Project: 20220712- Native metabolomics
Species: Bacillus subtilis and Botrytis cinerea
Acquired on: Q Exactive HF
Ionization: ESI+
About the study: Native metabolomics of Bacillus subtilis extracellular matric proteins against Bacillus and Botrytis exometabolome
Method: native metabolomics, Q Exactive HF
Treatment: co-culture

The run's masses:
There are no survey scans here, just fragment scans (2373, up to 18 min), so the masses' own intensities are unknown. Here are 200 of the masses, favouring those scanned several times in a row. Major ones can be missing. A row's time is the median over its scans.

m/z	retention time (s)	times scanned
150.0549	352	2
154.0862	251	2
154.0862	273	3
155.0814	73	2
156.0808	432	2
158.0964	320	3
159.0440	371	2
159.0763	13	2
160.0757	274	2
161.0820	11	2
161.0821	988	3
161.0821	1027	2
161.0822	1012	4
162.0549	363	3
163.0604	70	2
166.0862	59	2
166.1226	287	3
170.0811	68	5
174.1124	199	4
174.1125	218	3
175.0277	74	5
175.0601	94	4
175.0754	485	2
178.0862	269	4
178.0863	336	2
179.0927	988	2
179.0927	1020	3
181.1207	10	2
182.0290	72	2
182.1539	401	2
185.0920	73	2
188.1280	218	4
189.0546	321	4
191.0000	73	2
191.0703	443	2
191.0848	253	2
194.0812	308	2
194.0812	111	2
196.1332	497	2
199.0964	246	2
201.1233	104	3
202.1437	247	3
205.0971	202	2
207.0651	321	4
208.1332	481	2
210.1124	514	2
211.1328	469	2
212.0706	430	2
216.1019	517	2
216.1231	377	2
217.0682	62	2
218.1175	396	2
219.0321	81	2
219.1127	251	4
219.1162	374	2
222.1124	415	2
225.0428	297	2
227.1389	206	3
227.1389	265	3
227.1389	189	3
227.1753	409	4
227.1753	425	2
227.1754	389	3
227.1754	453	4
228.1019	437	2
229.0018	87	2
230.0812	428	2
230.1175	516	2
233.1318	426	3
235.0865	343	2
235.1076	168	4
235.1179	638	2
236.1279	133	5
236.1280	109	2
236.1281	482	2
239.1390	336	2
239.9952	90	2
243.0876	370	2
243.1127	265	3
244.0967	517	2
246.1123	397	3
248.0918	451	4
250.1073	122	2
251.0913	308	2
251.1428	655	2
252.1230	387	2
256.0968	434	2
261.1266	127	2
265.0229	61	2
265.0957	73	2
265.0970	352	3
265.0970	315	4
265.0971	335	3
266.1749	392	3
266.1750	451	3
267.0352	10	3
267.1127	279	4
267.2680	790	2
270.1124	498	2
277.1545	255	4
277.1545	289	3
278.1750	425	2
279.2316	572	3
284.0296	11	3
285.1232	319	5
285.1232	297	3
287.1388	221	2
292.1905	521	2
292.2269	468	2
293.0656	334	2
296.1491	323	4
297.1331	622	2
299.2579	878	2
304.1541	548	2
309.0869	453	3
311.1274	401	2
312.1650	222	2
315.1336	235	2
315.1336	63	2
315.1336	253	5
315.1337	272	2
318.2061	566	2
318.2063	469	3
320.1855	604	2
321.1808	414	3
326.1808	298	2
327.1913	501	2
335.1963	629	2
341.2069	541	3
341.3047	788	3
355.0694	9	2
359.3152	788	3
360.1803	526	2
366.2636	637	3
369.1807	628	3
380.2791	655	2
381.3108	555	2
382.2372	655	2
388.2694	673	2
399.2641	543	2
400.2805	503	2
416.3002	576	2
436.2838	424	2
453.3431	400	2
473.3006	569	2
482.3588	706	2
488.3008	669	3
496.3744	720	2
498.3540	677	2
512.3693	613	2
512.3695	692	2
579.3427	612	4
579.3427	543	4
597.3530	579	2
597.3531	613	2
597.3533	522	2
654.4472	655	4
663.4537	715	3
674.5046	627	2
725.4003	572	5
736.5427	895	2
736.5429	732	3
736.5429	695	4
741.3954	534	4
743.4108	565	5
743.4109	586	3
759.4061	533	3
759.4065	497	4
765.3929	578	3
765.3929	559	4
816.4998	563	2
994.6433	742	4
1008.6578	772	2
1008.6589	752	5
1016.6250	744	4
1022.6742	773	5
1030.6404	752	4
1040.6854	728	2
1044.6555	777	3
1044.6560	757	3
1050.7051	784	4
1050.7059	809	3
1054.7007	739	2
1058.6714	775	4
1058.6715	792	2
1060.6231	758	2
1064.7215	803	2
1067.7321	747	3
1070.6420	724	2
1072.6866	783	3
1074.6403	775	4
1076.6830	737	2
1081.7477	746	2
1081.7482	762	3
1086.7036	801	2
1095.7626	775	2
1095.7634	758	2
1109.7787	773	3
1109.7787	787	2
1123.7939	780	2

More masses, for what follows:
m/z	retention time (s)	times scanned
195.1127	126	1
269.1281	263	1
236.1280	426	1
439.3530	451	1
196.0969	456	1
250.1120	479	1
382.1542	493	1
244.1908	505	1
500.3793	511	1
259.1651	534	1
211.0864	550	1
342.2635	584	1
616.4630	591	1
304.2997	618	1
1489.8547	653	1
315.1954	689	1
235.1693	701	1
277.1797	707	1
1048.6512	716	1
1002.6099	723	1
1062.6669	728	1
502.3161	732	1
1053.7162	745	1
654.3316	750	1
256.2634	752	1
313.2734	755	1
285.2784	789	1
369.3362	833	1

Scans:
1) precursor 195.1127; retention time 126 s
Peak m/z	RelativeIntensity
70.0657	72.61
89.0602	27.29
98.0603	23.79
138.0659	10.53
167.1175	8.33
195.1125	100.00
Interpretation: [M+H]+ of C10H14N2O2; a weak lead is O=C1C2CCCN2C(=O)C2CCCN12 or something close to it. Confidence 0.62.
Peak formulas, by exact mass:
- 70.0657 = C4H8N+
- 98.0603 = C5H8NO+
- 167.1175 = C9H15N2O+
- 195.1125 = C10H15N2O2+ (precursor)

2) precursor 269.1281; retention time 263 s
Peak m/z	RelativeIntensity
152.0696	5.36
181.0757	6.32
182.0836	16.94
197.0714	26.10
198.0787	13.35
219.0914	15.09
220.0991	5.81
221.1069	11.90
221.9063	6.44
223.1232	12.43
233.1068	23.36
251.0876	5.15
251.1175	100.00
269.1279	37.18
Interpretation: [M+H]+ of C16H16N2O2; a weak lead is 5-(9H-pyrido[3,4-b]indol-1-yl)pent-2-ene-1,5-diol, OCC=CCC(O)c1nccc2c1[nH]c1ccccc12 or something close to it. Confidence 0.51. Likely class: Harmala alkaloids.
Structure candidates for C16H16N2O2 [M+H]+, most likely first:
- 5-(9H-pyrido[3,4-b]indol-1-yl)pent-2-ene-1,5-diol, OCC=CCC(O)c1nccc2c1[nH]c1ccccc12 (34%)
- C=C(CO)CC(O)c1nccc2c1[nH]c1ccccc12 (in silico) (5%)
- [(2R,5S)-5-(9H-pyrido[3,4-b]indol-1-yl)oxolan-2-yl]methanol, OCC1CCC(c2nccc3c2[nH]c2ccccc23)O1 (4%)
- not listed (57%)
Peak formulas, by exact mass:
- 181.0757 = C12H9N2+
- 182.0836 = C12H10N2+•
- 197.0714 = C12H9N2O+
- 198.0787 = C12H10N2O+•
- 219.0914 = C15H11N2+
- 221.1069 = C15H13N2+
- 223.1232 = C15H15N2+
- 251.1175 = C16H15N2O+
- 269.1279 = C16H17N2O2+ (precursor)

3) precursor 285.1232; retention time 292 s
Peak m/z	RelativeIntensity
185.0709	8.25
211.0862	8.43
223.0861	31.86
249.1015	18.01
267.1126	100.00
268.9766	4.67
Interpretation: [M+H]+ of C16H16N2O3; a weak lead is Fusarindole D, O=C(CCC(O)CO)c1nccc2c1[nH]c1ccccc12 or something close to it. Confidence 0.51. Likely class: Harmala alkaloids.
Structure candidates for C16H16N2O3 [M+H]+, most likely first:
- Fusarindole D, O=C(CCC(O)CO)c1nccc2c1[nH]c1ccccc12 (31%)
- Fusarindole E, O=C(c1nccc2c1[nH]c1ccccc12)C(O)CCCO (8%)
- CC(O)C(O)CC(=O)c1nccc2c1[nH]c1ccccc12 (in silico) (3%)
- not listed (58%)
Peak formulas, by exact mass:
- 185.0709 = C11H9N2O+
- 211.0862 = C13H11N2O+
- 223.0861 = C14H11N2O+
- 267.1126 = C16H15N2O2+

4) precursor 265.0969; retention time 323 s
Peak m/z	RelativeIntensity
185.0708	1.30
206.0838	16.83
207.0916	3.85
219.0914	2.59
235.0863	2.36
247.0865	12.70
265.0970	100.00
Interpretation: [M+H]+ of C16H12N2O2, probably Perlolyrine, OCc1ccc(-c2nccc3c2[nH]c2ccccc23)o1. Confidence 0.74.
Structure candidates for C16H12N2O2 [M+H]+, most likely first:
- Perlolyrine, OCc1ccc(-c2nccc3c2[nH]c2ccccc23)o1 (74%)
- not listed (26%)
Peak formulas, by exact mass:
- 185.0708 = C11H9N2O+
- 206.0838 = C14H10N2+•
- 207.0916 = C14H11N2+
- 219.0914 = C15H11N2+
- 235.0863 = C15H11N2O+
- 247.0865 = C16H11N2O+
- 265.0970 = C16H13N2O2+ (precursor)

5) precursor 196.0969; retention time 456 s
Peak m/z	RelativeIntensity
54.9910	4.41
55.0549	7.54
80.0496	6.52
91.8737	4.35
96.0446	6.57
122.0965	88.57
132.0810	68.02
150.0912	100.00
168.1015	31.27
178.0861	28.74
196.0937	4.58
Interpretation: [M+H]+ of C10H13NO3; best candidate, uncertain: 2-(2-formylpyrrol-1-yl)-3-methylbutanoic acid, CC(C)C(C(=O)O)n1cccc1C=O. Confidence 0.56.
Structure candidates for C10H13NO3 [M+H]+, most likely first:
- 2-(2-formylpyrrol-1-yl)-3-methylbutanoic acid, CC(C)C(C(=O)O)n1cccc1C=O (56%)
- 5-formyl-4-(2-methylpropyl)-1H-pyrrole-3-carboxylic acid, CC(C)Cc1c(C(=O)O)c[nH]c1C=O (4%)
- 3-tert-butyl-4-formyl-1H-pyrrole-2-carboxylic acid, CC(C)(C)c1c(C=O)c[nH]c1C(=O)O (3%)
- not listed (37%)
Peak formulas, by exact mass:
- 55.0549 = C4H7+
- 80.0496 = C5H6N+
- 96.0446 = C5H6NO+
- 122.0965 = C8H12N+
- 132.0810 = C9H10N+
- 150.0912 = C9H12NO+
- 168.1015 = C9H14NO2+
- 178.0861 = C10H12NO2+

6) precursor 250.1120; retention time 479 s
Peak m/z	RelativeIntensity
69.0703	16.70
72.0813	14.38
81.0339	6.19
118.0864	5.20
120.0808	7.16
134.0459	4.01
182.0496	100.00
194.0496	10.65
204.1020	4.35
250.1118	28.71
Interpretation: [M+H]+ of C11H15N5S; best candidate, uncertain: N-(3-methylbut-2-enyl)-2-methylsulfanyl-7H-purin-6-amine, CSc1nc(NCC=C(C)C)c2[nH]cnc2n1. Confidence 0.59.
Structure candidates for C11H15N5S [M+H]+, most likely first:
- N-(3-methylbut-2-enyl)-2-methylsulfanyl-7H-purin-6-amine, CSc1nc(NCC=C(C)C)c2[nH]cnc2n1 (59%)
- not listed (41%)
Peak formulas, by exact mass:
- 69.0703 = C5H9+
- 72.0813 = C4H10N+
- 120.0808 = C8H10N+
- 134.0459 = C5H4N5+
- 182.0496 = C6H8N5S+
- 194.0496 = C7H8N5S+
- 250.1118 = C11H16N5S+ (precursor)

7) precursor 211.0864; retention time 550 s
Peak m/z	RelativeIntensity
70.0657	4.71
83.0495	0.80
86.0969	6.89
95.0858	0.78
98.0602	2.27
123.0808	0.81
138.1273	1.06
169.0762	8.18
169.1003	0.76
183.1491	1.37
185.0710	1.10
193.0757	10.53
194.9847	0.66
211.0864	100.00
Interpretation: [M+H]+ of C13H10N2O; best candidate, uncertain: 1-acetyl beta carboline, CC(=O)c1nccc2c1[nH]c1ccccc12. Confidence 0.62.
Structure candidates for C13H10N2O [M+H]+, most likely first:
- 1-acetyl beta carboline, CC(=O)c1nccc2c1[nH]c1ccccc12 (62%)
- 1-(9H-pyrido[3,4-b]indol-3-yl)ethanone, CC(=O)c1cc2c(cn1)[nH]c1ccccc12 (5%)
- not listed (33%)
Peak formulas, by exact mass:
- 83.0495 = C5H7O+
- 169.0762 = C11H9N2+
- 185.0710 = C11H9N2O+
- 193.0757 = C13H9N2+
- 211.0864 = C13H11N2O+ (precursor)

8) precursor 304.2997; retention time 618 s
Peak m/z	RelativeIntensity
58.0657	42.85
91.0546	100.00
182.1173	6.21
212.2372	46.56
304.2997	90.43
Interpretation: [M]+ of C21H38N: Benzododecinium, CCCCCCCCCCCC[N+](C)(C)Cc1ccccc1, or an isomer much like it. Confidence 0.97.
Peak formulas, by exact mass:
- 58.0657 = C3H8N+
- 91.0546 = C7H7+
- 212.2372 = C14H30N+
- 304.2997 = C21H38N+ (precursor)

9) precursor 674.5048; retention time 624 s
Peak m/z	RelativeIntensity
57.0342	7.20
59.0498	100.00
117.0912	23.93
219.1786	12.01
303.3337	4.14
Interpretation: C33H68O12, seen as [M+NH4]+; assigned to PPG (11), CC(O)COC(C)COC(C)COC(C)COC(C)COC(C)COC(C)COC(C)COC(C)COC(C)COC(C)CO. Confidence 0.90. Likely class: Organooxygen compounds.
Structure candidates for C33H68O12 [M+NH4]+, most likely first:
- PPG (11), CC(O)COC(C)COC(C)COC(C)COC(C)COC(C)COC(C)COC(C)COC(C)COC(C)COC(C)CO (90%)
- not listed (10%)
Peak formulas, by exact mass:
- 57.0342 = C3H5O+
- 59.0498 = C3H7O+
- 117.0912 = C6H13O2+

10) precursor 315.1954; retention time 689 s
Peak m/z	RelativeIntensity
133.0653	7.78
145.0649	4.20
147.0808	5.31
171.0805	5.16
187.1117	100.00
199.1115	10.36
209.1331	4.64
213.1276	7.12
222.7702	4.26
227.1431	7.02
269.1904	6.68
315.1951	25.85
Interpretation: Neutral formula C20H26O3 ([M+H]+); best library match 1,4a-dimethyl-9-oxo-7-propan-2-yl-3,4,10,10a-tetrahydro-2H-phenanthrene-1-carboxylic acid, SMILES CC(C)c1ccc2c(c1)C(=O)CC1C(C)(C(=O)O)CCCC21C. Isomers are not excluded.
Peak formulas, by exact mass:
- 145.0649 = C10H9O+
- 147.0808 = C10H11O+
- 171.0805 = C12H11O+
- 187.1117 = C13H15O+
- 199.1115 = C14H15O+
- 209.1331 = C16H17+
- 213.1276 = C15H17O+
- 227.1431 = C16H19O+
- 269.1904 = C19H25O+
- 315.1951 = C20H27O3+ (precursor)

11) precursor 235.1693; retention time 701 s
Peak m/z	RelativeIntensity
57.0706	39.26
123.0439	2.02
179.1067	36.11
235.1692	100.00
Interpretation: [M+H]+ of C15H22O2; a weak lead is 3,5-Ditert-butyl-4-hydroxybenzaldehyde, CC(C)(C)c1cc(C=O)cc(C(C)(C)C)c1O or something close to it. Confidence 0.59.
Structure candidates for C15H22O2 [M+H]+, most likely first:
- 3,5-Ditert-butyl-4-hydroxybenzaldehyde, CC(C)(C)c1cc(C=O)cc(C(C)(C)C)c1O (44%)
- 3,5-Di-tert-butylsalicylaldehyde, CC(C)(C)c1cc(C=O)c(O)c(C(C)(C)C)c1 (6%)
- not listed (50%)
Peak formulas, by exact mass:
- 57.0706 = C4H9+
- 123.0439 = C7H7O2+
- 179.1067 = C11H15O2+
- 235.1692 = C15H23O2+ (precursor)

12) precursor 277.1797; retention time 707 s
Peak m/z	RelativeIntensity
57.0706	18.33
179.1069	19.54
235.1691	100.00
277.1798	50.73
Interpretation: [M+H]+ of C17H24O3; a weak lead is (2,6-ditert-butyl-4-formylphenyl) acetate, CC(=O)Oc1c(C(C)(C)C)cc(C=O)cc1C(C)(C)C or something close to it. Confidence 0.51.
Structure candidates for C17H24O3 [M+H]+, most likely first:
- (2,6-ditert-butyl-4-formylphenyl) acetate, CC(=O)Oc1c(C(C)(C)C)cc(C=O)cc1C(C)(C)C (38%)
- (2,4-ditert-butyl-6-formylphenyl) acetate, CC(=O)Oc1c(C=O)cc(C(C)(C)C)cc1C(C)(C)C (5%)
- (3,6-ditert-butyl-2-formylphenyl) acetate, CC(=O)Oc1c(C(C)(C)C)ccc(C(C)(C)C)c1C=O (3%)
- CC(=O)OC=C1C=C(C(C)(C)C)C(=O)C(C(C)(C)C)=C1 (3%)
- not listed (51%)
Peak formulas, by exact mass:
- 57.0706 = C4H9+
- 179.1069 = C11H15O2+
- 235.1691 = C15H23O2+
- 277.1798 = C17H25O3+ (precursor)

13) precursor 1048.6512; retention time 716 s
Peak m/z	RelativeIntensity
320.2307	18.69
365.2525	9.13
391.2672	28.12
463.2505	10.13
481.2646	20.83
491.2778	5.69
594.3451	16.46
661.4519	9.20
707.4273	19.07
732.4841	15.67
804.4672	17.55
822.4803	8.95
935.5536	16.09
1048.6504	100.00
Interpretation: [M+Na]+ of C51H91N7O14; a weak lead is CC(C)CCCCCCCC(O)CC(=O)NC(CCC(=O)O)C(=O)NC(CC(C)C)C(=O)NC(CC(C)C)C(=O)NC(C(=O)NC(CC(=O)O)C(=O)NC(CC(C)C)C(=O)NC(CC(C)C)C(=O)O)C(C)C or something close to it. Confidence 0.54.
Peak formulas, by exact mass:
- 391.2672 = C16H35N6O5+
- 707.4273 = C39H60N2NaO8+
- 822.4803 = C34H69N7NaO14+
- 1048.6504 = C51H91N7NaO14+ (precursor)

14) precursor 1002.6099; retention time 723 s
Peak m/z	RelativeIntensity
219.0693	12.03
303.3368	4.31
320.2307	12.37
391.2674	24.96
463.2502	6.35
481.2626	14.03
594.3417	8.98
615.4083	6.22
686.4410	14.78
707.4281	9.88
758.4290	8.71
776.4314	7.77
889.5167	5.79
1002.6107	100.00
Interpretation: [M+Na]+ of C49H85N7O13; a weak lead is CC(C)CCCCCCC1CC(=O)NC(CCC(=O)O)C(=O)NC(CC(C)C)C(=O)NC(CC(C)C)C(=O)NC(C(C)C)C(=O)NC(CC(=O)O)C(=O)NC(CC(C)C)C(=O)NC(C(C)C)C(=O)O1 or something close to it. Confidence 0.53. Likely class: Peptidomimetics.
Peak formulas, by exact mass:
- 391.2674 = C16H35N6O5+
- 594.3417 = C33H49NNaO7+
- 776.4314 = C38H63N3NaO12+
- 1002.6107 = C49H85N7NaO13+ (precursor)

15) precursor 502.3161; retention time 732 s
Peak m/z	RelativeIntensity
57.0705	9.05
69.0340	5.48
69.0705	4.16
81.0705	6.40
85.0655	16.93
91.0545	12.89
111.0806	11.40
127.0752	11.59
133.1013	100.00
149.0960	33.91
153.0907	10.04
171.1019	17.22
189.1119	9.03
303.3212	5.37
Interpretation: [M+NH4]+ of C29H40O6, probably CCCc1ccc(C2OC(C(O)CO)C3OC(c4ccc(CCC)cc4)OC(CCC)C3O2)cc1. Confidence 0.79.
Structure candidates for C29H40O6 [M+NH4]+, most likely first:
- CCCc1ccc(C2OC(C(O)CO)C3OC(c4ccc(CCC)cc4)OC(CCC)C3O2)cc1 (79%)
- not listed (21%)
Peak formulas, by exact mass:
- 57.0705 = C4H9+
- 69.0340 = C4H5O+
- 69.0705 = C5H9+
- 81.0705 = C6H9+
- 85.0655 = C5H9O+
- 91.0545 = C7H7+ benzyl/tropylium
- 111.0806 = C7H11O+
- 127.0752 = C7H11O2+
- 133.1013 = C10H13+
- 149.0960 = C10H13O+
- 153.0907 = C9H13O2+
- 171.1019 = C9H15O3+
- 189.1119 = C9H17O4+

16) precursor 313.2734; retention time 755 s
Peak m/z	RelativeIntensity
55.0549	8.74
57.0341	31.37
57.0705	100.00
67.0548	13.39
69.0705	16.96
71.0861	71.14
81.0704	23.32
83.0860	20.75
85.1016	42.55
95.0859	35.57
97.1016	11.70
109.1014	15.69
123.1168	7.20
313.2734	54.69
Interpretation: Likely the lipid MG 16:0 (C19H38O4, [M+H-H2O]+). Confidence 0.84.
Peak formulas, by exact mass:
- 55.0549 = C4H7+
- 57.0341 = C3H5O+
- 57.0705 = C4H9+
- 67.0548 = C5H7+
- 69.0705 = C5H9+
- 71.0861 = C5H11+
- 81.0704 = C6H9+
- 83.0860 = C6H11+
- 85.1016 = C6H13+
- 95.0859 = C7H11+
- 97.1016 = C7H13+
- 109.1014 = C8H13+
- 123.1168 = C9H15+
- 313.2734 = C19H37O3+ (precursor)

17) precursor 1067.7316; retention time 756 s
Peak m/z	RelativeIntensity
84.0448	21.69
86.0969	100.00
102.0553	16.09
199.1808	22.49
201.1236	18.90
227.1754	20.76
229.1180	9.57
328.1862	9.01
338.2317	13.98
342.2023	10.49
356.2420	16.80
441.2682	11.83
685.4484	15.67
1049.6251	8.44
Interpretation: [M+NH4]+ of C54H95N7O13: Surfactin D, CC(C)CCCCCCCCCCC1CC(=O)NC(CCC(=O)O)C(=O)NC(CC(C)C)C(=O)NC(CC(C)C)C(=O)NC(C(C)C)C(=O)NC(CC(=O)O)C(=O)NC(CC(C)C)C(=O)NC(CC(C)C)C(=O)O1, or an isomer much like it. Confidence 0.96.
Peak formulas, by exact mass:
- 84.0448 = C4H6NO+
- 86.0969 = C5H12N+
- 102.0553 = C4H8NO2+
- 199.1808 = C11H23N2O+
- 201.1236 = C9H17N2O3+
- 227.1754 = C12H23N2O2+
- 229.1180 = C10H17N2O4+
- 342.2023 = C16H28N3O5+
- 356.2420 = C15H30N7O3+
- 441.2682 = C16H37N6O8+

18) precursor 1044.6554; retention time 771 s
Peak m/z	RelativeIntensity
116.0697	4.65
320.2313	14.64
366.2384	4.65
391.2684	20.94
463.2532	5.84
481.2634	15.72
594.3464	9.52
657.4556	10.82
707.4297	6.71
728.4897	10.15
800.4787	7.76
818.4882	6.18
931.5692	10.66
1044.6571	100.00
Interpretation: C52H91N7O13, seen as [M+Na]+. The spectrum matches Surfactin B, CC(C)CCCCCCCCC1CC(=O)NC(CCC(=O)O)C(=O)NC(CC(C)C)C(=O)NC(CC(C)C)C(=O)NC(C(C)C)C(=O)NC(CC(=O)O)C(=O)NC(CC(C)C)C(=O)NC(CC(C)C)C(=O)O1 (MSI level 2). Chain isomers are possible.
Peak formulas, by exact mass:
- 320.2313 = C16H31N3NaO2+
- 1044.6571 = C52H91N7NaO13+ (precursor)

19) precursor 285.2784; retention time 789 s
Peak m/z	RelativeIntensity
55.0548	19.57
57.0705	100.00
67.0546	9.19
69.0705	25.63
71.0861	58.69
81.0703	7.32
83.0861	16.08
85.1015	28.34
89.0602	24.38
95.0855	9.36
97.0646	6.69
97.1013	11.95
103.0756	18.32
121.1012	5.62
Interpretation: [M+H]+ of C18H36O2; a weak lead is stearic acid, CCCCCCCCCCCCCCCCCC(=O)O or something close to it. Confidence 0.52. Likely class: Fatty Acyls.
Peak formulas, by exact mass:
- 55.0548 = C4H7+
- 57.0705 = C4H9+
- 67.0546 = C5H7+
- 69.0705 = C5H9+
- 71.0861 = C5H11+
- 81.0703 = C6H9+
- 83.0861 = C6H11+
- 85.1015 = C6H13+
- 95.0855 = C7H11+
- 97.0646 = C6H9O+
- 97.1013 = C7H13+
- 103.0756 = C5H11O2+
- 121.1012 = C9H13+

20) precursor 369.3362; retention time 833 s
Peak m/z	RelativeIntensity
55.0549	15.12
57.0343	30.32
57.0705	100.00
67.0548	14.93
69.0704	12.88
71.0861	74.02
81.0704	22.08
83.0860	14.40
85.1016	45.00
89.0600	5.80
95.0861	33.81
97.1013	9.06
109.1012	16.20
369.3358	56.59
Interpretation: Likely the lipid MG 20:0 (C23H46O4, [M+H-H2O]+). Confidence 0.80.
Peak formulas, by exact mass:
- 55.0549 = C4H7+
- 57.0343 = C3H5O+
- 57.0705 = C4H9+
- 67.0548 = C5H7+
- 69.0704 = C5H9+
- 71.0861 = C5H11+
- 81.0704 = C6H9+
- 83.0860 = C6H11+
- 85.1016 = C6H13+
- 95.0861 = C7H11+
- 97.1013 = C7H13+
- 109.1012 = C8H13+
- 369.3358 = C23H45O3+ (precursor)

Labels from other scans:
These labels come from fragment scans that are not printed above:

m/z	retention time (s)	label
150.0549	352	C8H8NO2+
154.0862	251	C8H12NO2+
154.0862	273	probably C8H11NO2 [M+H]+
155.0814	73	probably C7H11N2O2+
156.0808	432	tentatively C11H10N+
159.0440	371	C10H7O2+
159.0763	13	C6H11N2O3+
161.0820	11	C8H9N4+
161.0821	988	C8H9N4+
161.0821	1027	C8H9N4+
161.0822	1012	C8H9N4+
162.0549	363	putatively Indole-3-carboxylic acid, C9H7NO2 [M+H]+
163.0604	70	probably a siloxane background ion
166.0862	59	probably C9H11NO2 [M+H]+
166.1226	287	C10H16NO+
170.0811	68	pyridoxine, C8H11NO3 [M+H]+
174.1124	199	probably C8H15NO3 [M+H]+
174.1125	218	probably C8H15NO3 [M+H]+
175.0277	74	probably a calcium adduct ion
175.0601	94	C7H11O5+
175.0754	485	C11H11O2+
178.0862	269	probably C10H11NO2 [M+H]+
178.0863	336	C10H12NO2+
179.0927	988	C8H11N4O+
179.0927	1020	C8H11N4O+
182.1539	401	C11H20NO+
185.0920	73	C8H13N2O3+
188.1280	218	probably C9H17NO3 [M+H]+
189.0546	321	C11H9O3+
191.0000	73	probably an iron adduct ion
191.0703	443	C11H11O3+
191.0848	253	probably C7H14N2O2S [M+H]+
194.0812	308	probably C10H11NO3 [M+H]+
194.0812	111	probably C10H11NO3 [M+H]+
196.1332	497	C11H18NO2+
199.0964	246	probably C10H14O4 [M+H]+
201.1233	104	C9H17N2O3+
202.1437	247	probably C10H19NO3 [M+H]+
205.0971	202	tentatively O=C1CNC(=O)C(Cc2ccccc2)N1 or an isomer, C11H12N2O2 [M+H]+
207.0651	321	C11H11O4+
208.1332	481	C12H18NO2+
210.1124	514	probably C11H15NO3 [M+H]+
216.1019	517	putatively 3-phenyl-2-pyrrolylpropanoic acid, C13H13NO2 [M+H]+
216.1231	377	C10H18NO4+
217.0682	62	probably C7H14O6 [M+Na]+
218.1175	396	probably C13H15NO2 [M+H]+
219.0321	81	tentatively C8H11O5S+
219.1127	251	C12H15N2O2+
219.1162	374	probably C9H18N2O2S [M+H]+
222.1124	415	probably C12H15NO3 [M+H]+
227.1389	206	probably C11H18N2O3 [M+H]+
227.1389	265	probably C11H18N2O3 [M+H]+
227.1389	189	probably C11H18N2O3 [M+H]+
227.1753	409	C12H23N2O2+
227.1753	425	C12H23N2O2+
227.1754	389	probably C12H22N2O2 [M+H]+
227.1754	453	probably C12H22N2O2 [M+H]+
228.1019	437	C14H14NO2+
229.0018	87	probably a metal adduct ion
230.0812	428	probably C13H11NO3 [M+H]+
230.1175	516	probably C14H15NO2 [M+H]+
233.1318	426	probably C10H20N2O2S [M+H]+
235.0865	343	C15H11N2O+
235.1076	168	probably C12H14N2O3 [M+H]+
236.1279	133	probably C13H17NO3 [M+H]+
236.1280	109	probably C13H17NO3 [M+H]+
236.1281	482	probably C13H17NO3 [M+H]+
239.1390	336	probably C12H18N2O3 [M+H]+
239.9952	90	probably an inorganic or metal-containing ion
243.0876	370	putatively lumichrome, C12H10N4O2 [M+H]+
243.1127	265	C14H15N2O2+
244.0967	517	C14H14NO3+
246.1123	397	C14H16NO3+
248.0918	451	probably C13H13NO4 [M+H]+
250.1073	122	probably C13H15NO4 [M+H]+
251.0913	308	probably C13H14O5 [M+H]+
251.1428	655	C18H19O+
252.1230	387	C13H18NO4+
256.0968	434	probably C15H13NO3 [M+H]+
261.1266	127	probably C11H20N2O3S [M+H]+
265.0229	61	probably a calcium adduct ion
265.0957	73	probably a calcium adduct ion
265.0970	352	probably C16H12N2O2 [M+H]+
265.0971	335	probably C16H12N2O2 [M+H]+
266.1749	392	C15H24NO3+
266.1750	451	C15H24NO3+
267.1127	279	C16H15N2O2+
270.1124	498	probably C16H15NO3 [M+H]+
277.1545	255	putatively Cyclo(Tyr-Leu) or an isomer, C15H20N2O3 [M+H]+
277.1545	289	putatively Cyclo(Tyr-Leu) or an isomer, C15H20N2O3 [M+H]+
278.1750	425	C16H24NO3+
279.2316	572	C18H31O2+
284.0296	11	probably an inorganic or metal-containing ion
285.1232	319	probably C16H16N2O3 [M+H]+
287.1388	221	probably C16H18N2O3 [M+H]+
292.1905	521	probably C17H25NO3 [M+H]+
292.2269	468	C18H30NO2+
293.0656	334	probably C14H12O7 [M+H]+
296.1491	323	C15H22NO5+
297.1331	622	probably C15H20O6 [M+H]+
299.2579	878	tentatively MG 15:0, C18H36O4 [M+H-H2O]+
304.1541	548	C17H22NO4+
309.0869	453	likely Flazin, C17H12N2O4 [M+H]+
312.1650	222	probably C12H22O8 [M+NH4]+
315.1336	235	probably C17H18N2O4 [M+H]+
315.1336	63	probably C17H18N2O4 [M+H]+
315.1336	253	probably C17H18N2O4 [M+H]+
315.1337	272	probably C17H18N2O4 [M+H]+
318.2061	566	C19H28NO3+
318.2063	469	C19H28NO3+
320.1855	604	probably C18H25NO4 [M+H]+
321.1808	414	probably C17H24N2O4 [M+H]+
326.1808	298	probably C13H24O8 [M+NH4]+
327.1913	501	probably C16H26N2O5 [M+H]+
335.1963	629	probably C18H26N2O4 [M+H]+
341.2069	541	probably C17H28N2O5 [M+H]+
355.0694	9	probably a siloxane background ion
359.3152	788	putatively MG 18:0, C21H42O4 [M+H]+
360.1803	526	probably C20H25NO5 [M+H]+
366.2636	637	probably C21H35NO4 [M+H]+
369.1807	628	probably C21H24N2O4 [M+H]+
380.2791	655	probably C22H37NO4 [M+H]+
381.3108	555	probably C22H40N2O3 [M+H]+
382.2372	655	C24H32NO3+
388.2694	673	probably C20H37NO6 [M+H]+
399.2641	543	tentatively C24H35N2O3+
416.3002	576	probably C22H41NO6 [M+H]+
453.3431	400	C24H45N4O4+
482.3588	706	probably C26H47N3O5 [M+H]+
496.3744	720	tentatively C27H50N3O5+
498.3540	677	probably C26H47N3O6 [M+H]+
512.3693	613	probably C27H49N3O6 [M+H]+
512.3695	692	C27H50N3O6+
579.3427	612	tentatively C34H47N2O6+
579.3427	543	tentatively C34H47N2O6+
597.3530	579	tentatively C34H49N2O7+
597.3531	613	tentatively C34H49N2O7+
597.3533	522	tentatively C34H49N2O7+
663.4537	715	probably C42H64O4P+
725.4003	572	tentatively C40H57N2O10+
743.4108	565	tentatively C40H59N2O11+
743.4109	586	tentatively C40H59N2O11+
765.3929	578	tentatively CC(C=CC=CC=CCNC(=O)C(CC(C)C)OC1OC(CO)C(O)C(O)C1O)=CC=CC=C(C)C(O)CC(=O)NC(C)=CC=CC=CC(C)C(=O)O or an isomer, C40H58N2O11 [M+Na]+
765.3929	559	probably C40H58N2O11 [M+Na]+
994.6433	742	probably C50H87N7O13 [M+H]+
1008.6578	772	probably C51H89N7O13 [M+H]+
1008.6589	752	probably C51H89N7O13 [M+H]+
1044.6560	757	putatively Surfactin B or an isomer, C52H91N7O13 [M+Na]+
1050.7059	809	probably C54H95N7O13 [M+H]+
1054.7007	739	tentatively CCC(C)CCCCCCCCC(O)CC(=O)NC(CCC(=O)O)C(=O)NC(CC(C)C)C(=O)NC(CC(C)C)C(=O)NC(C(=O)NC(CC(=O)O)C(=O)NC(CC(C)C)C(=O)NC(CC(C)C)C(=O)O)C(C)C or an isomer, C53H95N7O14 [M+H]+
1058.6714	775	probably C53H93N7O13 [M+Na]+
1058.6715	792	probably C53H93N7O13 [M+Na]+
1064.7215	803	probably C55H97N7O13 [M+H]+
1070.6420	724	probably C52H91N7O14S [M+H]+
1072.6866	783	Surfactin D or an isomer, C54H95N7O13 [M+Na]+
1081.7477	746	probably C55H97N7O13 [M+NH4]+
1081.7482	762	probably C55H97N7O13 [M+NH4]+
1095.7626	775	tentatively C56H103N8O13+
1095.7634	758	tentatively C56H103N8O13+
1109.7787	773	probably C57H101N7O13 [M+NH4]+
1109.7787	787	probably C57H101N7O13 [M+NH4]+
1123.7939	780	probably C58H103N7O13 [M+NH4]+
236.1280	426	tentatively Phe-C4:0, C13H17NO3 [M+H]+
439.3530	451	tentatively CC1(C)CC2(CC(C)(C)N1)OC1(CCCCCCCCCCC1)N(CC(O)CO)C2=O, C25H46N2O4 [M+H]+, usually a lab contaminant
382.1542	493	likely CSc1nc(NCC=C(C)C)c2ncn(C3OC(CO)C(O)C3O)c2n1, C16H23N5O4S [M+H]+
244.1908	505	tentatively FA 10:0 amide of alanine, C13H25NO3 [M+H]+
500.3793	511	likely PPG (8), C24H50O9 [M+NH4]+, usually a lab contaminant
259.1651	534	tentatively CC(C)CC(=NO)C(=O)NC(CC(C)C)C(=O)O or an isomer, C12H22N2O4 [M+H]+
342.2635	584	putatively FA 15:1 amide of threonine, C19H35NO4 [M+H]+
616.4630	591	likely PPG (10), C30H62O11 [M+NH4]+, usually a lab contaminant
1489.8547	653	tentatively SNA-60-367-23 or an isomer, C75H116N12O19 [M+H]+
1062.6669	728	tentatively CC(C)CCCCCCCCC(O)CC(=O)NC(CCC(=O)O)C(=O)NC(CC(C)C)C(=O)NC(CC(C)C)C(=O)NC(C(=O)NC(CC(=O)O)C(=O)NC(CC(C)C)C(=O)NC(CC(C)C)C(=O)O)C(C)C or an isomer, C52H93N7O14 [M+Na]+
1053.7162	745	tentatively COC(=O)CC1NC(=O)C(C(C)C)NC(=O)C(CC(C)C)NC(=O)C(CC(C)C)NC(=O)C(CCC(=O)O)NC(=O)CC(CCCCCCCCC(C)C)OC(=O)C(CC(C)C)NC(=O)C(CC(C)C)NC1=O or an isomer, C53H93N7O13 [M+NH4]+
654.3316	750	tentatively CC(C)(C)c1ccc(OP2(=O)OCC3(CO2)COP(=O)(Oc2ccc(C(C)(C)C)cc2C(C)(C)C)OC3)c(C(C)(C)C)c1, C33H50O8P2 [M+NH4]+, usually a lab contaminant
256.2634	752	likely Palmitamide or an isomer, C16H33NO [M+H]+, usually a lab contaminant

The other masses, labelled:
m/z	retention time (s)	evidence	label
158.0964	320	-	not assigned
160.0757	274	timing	probably [M+H-H2O]+ of the molecule that gives 178.0862 (C10H11NO2)
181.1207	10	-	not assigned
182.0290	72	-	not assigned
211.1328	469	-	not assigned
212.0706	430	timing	probably [M+H-H2O]+ of the molecule that gives 230.0812 (C13H11NO3)
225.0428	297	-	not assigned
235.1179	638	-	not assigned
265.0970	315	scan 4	likely Perlolyrine, C16H12N2O2 [M+H]+
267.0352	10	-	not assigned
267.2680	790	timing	probably [M+H-H2O]+ of the molecule that gives 285.2784 (tentatively stearic acid or an isomer)
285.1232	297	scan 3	tentatively Fusarindole D or an isomer, C16H16N2O3 [M+H]+
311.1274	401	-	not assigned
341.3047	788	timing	probably [M+H-H2O]+ of the molecule that gives 359.3152 (putatively MG 18:0)
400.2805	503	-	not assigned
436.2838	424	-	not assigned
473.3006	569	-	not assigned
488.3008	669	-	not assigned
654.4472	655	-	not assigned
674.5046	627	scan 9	PPG (11), C33H68O12 [M+NH4]+, usually a lab contaminant
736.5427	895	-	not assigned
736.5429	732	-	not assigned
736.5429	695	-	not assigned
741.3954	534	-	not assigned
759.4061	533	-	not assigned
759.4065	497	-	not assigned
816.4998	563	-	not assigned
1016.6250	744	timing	probably [M+Na]+ of the molecule that gives 994.6433 (C50H87N7O13)
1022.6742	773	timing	probably [M+H]+ of the molecule that gives 1044.6555 (putatively Surfactin B or an isomer)
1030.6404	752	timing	probably [M+Na]+ of the molecule that gives 1008.6589 (C51H89N7O13)
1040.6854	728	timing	probably [M+H]+ of the molecule that gives 1062.6669 (C52H93N7O14)
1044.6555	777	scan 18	putatively Surfactin B or an isomer, C52H91N7O13 [M+Na]+
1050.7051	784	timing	probably [M+H]+ of the molecule that gives 1072.6866 (Surfactin D or an isomer)
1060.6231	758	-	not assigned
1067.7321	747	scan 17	Surfactin D or an isomer, C54H95N7O13 [M+NH4]+
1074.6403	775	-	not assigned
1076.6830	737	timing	probably [M+Na]+ of the molecule that gives 1054.7007 (C53H95N7O14)
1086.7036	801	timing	probably [M+Na]+ of the molecule that gives 1064.7215 (C55H97N7O13)
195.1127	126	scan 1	tentatively O=C1C2CCCN2C(=O)C2CCCN12 or an isomer, C10H14N2O2 [M+H]+
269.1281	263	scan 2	tentatively 5-(9H-pyrido[3,4-b]indol-1-yl)pent-2-ene-1,5-diol or an isomer, C16H16N2O2 [M+H]+
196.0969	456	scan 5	tentatively 2-(2-formylpyrrol-1-yl)-3-methylbutanoic acid, C10H13NO3 [M+H]+
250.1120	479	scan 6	tentatively N-(3-methylbut-2-enyl)-2-methylsulfanyl-7H-purin-6-amine, C11H15N5S [M+H]+
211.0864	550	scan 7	tentatively 1-acetyl beta carboline, C13H10N2O [M+H]+
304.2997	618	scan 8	Benzododecinium or an isomer, C21H38N [M]+, usually a lab contaminant
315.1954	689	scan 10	putatively 1,4a-dimethyl-9-oxo-7-propan-2-yl-3,4,10,10a-tetrahydro-2H-phenanthrene-1-carboxylic acid, C20H26O3 [M+H]+
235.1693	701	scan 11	tentatively 3,5-Ditert-butyl-4-hydroxybenzaldehyde or an isomer, C15H22O2 [M+H]+, usually a lab contaminant
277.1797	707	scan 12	tentatively (2,6-ditert-butyl-4-formylphenyl) acetate or an isomer, C17H24O3 [M+H]+, usually a lab contaminant
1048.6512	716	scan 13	tentatively CC(C)CCCCCCCC(O)CC(=O)NC(CCC(=O)O)C(=O)NC(CC(C)C)C(=O)NC(CC(C)C)C(=O)NC(C(=O)NC(CC(=O)O)C(=O)NC(CC(C)C)C(=O)NC(CC(C)C)C(=O)O)C(C)C or an isomer, C51H91N7O14 [M+Na]+
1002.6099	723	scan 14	tentatively CC(C)CCCCCCC1CC(=O)NC(CCC(=O)O)C(=O)NC(CC(C)C)C(=O)NC(CC(C)C)C(=O)NC(C(C)C)C(=O)NC(CC(=O)O)C(=O)NC(CC(C)C)C(=O)NC(C(C)C)C(=O)O1 or an isomer, C49H85N7O13 [M+Na]+
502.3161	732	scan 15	likely CCCc1ccc(C2OC(C(O)CO)C3OC(c4ccc(CCC)cc4)OC(CCC)C3O2)cc1, C29H40O6 [M+NH4]+
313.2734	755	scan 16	likely MG 16:0, C19H38O4 [M+H-H2O]+
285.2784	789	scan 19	tentatively stearic acid or an isomer, C18H36O2 [M+H]+
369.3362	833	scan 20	likely MG 20:0, C23H46O4 [M+H-H2O]+

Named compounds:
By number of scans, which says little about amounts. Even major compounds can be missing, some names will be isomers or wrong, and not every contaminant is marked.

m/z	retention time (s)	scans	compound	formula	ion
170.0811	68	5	pyridoxine	C8H11NO3	[M+H]+
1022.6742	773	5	putatively Surfactin B or an isomer	C52H91N7O13	probably [M+H]+
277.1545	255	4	putatively Cyclo(Tyr-Leu) or an isomer	C15H20N2O3	[M+H]+
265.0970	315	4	likely Perlolyrine	C16H12N2O2	[M+H]+
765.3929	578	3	tentatively CC(C=CC=CC=CCNC(=O)C(CC(C)C)OC1OC(CO)C(O)C(O)C1O)=CC=CC=C(C)C(O)CC(=O)NC(C)=CC=CC=CC(C)C(=O)O or an isomer	C40H58N2O11	[M+Na]+
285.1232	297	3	tentatively Fusarindole D or an isomer	C16H16N2O3	[M+H]+
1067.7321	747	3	Surfactin D or an isomer	C54H95N7O13	[M+NH4]+
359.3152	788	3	putatively MG 18:0	C21H42O4	[M+H]+
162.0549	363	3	putatively Indole-3-carboxylic acid	C9H7NO2	[M+H]+
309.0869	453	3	likely Flazin	C17H12N2O4	[M+H]+
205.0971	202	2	tentatively O=C1CNC(=O)C(Cc2ccccc2)N1 or an isomer	C11H12N2O2	[M+H]+
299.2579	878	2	tentatively MG 15:0	C18H36O4	[M+H-H2O]+
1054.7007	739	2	tentatively CCC(C)CCCCCCCCC(O)CC(=O)NC(CCC(=O)O)C(=O)NC(CC(C)C)C(=O)NC(CC(C)C)C(=O)NC(C(=O)NC(CC(=O)O)C(=O)NC(CC(C)C)C(=O)NC(CC(C)C)C(=O)O)C(C)C or an isomer	C53H95N7O14	[M+H]+
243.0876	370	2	putatively lumichrome	C12H10N4O2	[M+H]+
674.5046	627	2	PPG (11), usually a lab contaminant	C33H68O12	[M+NH4]+
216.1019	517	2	putatively 3-phenyl-2-pyrrolylpropanoic acid	C13H13NO2	[M+H]+
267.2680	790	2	tentatively stearic acid or an isomer	C18H36O2	probably [M+H-H2O]+
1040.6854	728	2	tentatively CC(C)CCCCCCCCC(O)CC(=O)NC(CCC(=O)O)C(=O)NC(CC(C)C)C(=O)NC(CC(C)C)C(=O)NC(C(=O)NC(CC(=O)O)C(=O)NC(CC(C)C)C(=O)NC(CC(C)C)C(=O)O)C(C)C or an isomer	C52H93N7O14	probably [M+H]+
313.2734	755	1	likely MG 16:0	C19H38O4	[M+H-H2O]+
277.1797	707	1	tentatively (2,6-ditert-butyl-4-formylphenyl) acetate or an isomer, usually a lab contaminant	C17H24O3	[M+H]+
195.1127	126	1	tentatively O=C1C2CCCN2C(=O)C2CCCN12 or an isomer	C10H14N2O2	[M+H]+
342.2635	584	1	putatively FA 15:1 amide of threonine	C19H35NO4	[M+H]+
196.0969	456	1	tentatively 2-(2-formylpyrrol-1-yl)-3-methylbutanoic acid	C10H13NO3	[M+H]+
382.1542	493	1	likely CSc1nc(NCC=C(C)C)c2ncn(C3OC(CO)C(O)C3O)c2n1	C16H23N5O4S	[M+H]+
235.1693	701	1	tentatively 3,5-Ditert-butyl-4-hydroxybenzaldehyde or an isomer, usually a lab contaminant	C15H22O2	[M+H]+
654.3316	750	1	tentatively CC(C)(C)c1ccc(OP2(=O)OCC3(CO2)COP(=O)(Oc2ccc(C(C)(C)C)cc2C(C)(C)C)OC3)c(C(C)(C)C)c1, usually a lab contaminant	C33H50O8P2	[M+NH4]+
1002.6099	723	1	tentatively CC(C)CCCCCCC1CC(=O)NC(CCC(=O)O)C(=O)NC(CC(C)C)C(=O)NC(CC(C)C)C(=O)NC(C(C)C)C(=O)NC(CC(=O)O)C(=O)NC(CC(C)C)C(=O)NC(C(C)C)C(=O)O1 or an isomer	C49H85N7O13	[M+Na]+
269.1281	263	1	tentatively 5-(9H-pyrido[3,4-b]indol-1-yl)pent-2-ene-1,5-diol or an isomer	C16H16N2O2	[M+H]+
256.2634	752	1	likely Palmitamide or an isomer, usually a lab contaminant	C16H33NO	[M+H]+
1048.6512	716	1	tentatively CC(C)CCCCCCCC(O)CC(=O)NC(CCC(=O)O)C(=O)NC(CC(C)C)C(=O)NC(CC(C)C)C(=O)NC(C(=O)NC(CC(=O)O)C(=O)NC(CC(C)C)C(=O)NC(CC(C)C)C(=O)O)C(C)C or an isomer	C51H91N7O14	[M+Na]+
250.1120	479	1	tentatively N-(3-methylbut-2-enyl)-2-methylsulfanyl-7H-purin-6-amine	C11H15N5S	[M+H]+
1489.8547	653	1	tentatively SNA-60-367-23 or an isomer	C75H116N12O19	[M+H]+
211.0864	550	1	tentatively 1-acetyl beta carboline	C13H10N2O	[M+H]+
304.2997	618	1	Benzododecinium or an isomer, usually a lab contaminant	C21H38N	[M]+
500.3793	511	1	likely PPG (8), usually a lab contaminant	C24H50O9	[M+NH4]+
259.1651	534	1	tentatively CC(C)CC(=NO)C(=O)NC(CC(C)C)C(=O)O or an isomer	C12H22N2O4	[M+H]+
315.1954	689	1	putatively 1,4a-dimethyl-9-oxo-7-propan-2-yl-3,4,10,10a-tetrahydro-2H-phenanthrene-1-carboxylic acid	C20H26O3	[M+H]+
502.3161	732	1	likely CCCc1ccc(C2OC(C(O)CO)C3OC(c4ccc(CCC)cc4)OC(CCC)C3O2)cc1	C29H40O6	[M+NH4]+
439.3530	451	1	tentatively CC1(C)CC2(CC(C)(C)N1)OC1(CCCCCCCCCCC1)N(CC(O)CO)C2=O, usually a lab contaminant	C25H46N2O4	[M+H]+
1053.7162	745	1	tentatively COC(=O)CC1NC(=O)C(C(C)C)NC(=O)C(CC(C)C)NC(=O)C(CC(C)C)NC(=O)C(CCC(=O)O)NC(=O)CC(CCCCCCCCC(C)C)OC(=O)C(CC(C)C)NC(=O)C(CC(C)C)NC1=O or an isomer	C53H93N7O13	[M+NH4]+
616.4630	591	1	likely PPG (10), usually a lab contaminant	C30H62O11	[M+NH4]+
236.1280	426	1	tentatively Phe-C4:0	C13H17NO3	[M+H]+
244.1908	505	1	tentatively FA 10:0 amide of alanine	C13H25NO3	[M+H]+
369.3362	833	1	likely MG 20:0	C23H46O4	[M+H-H2O]+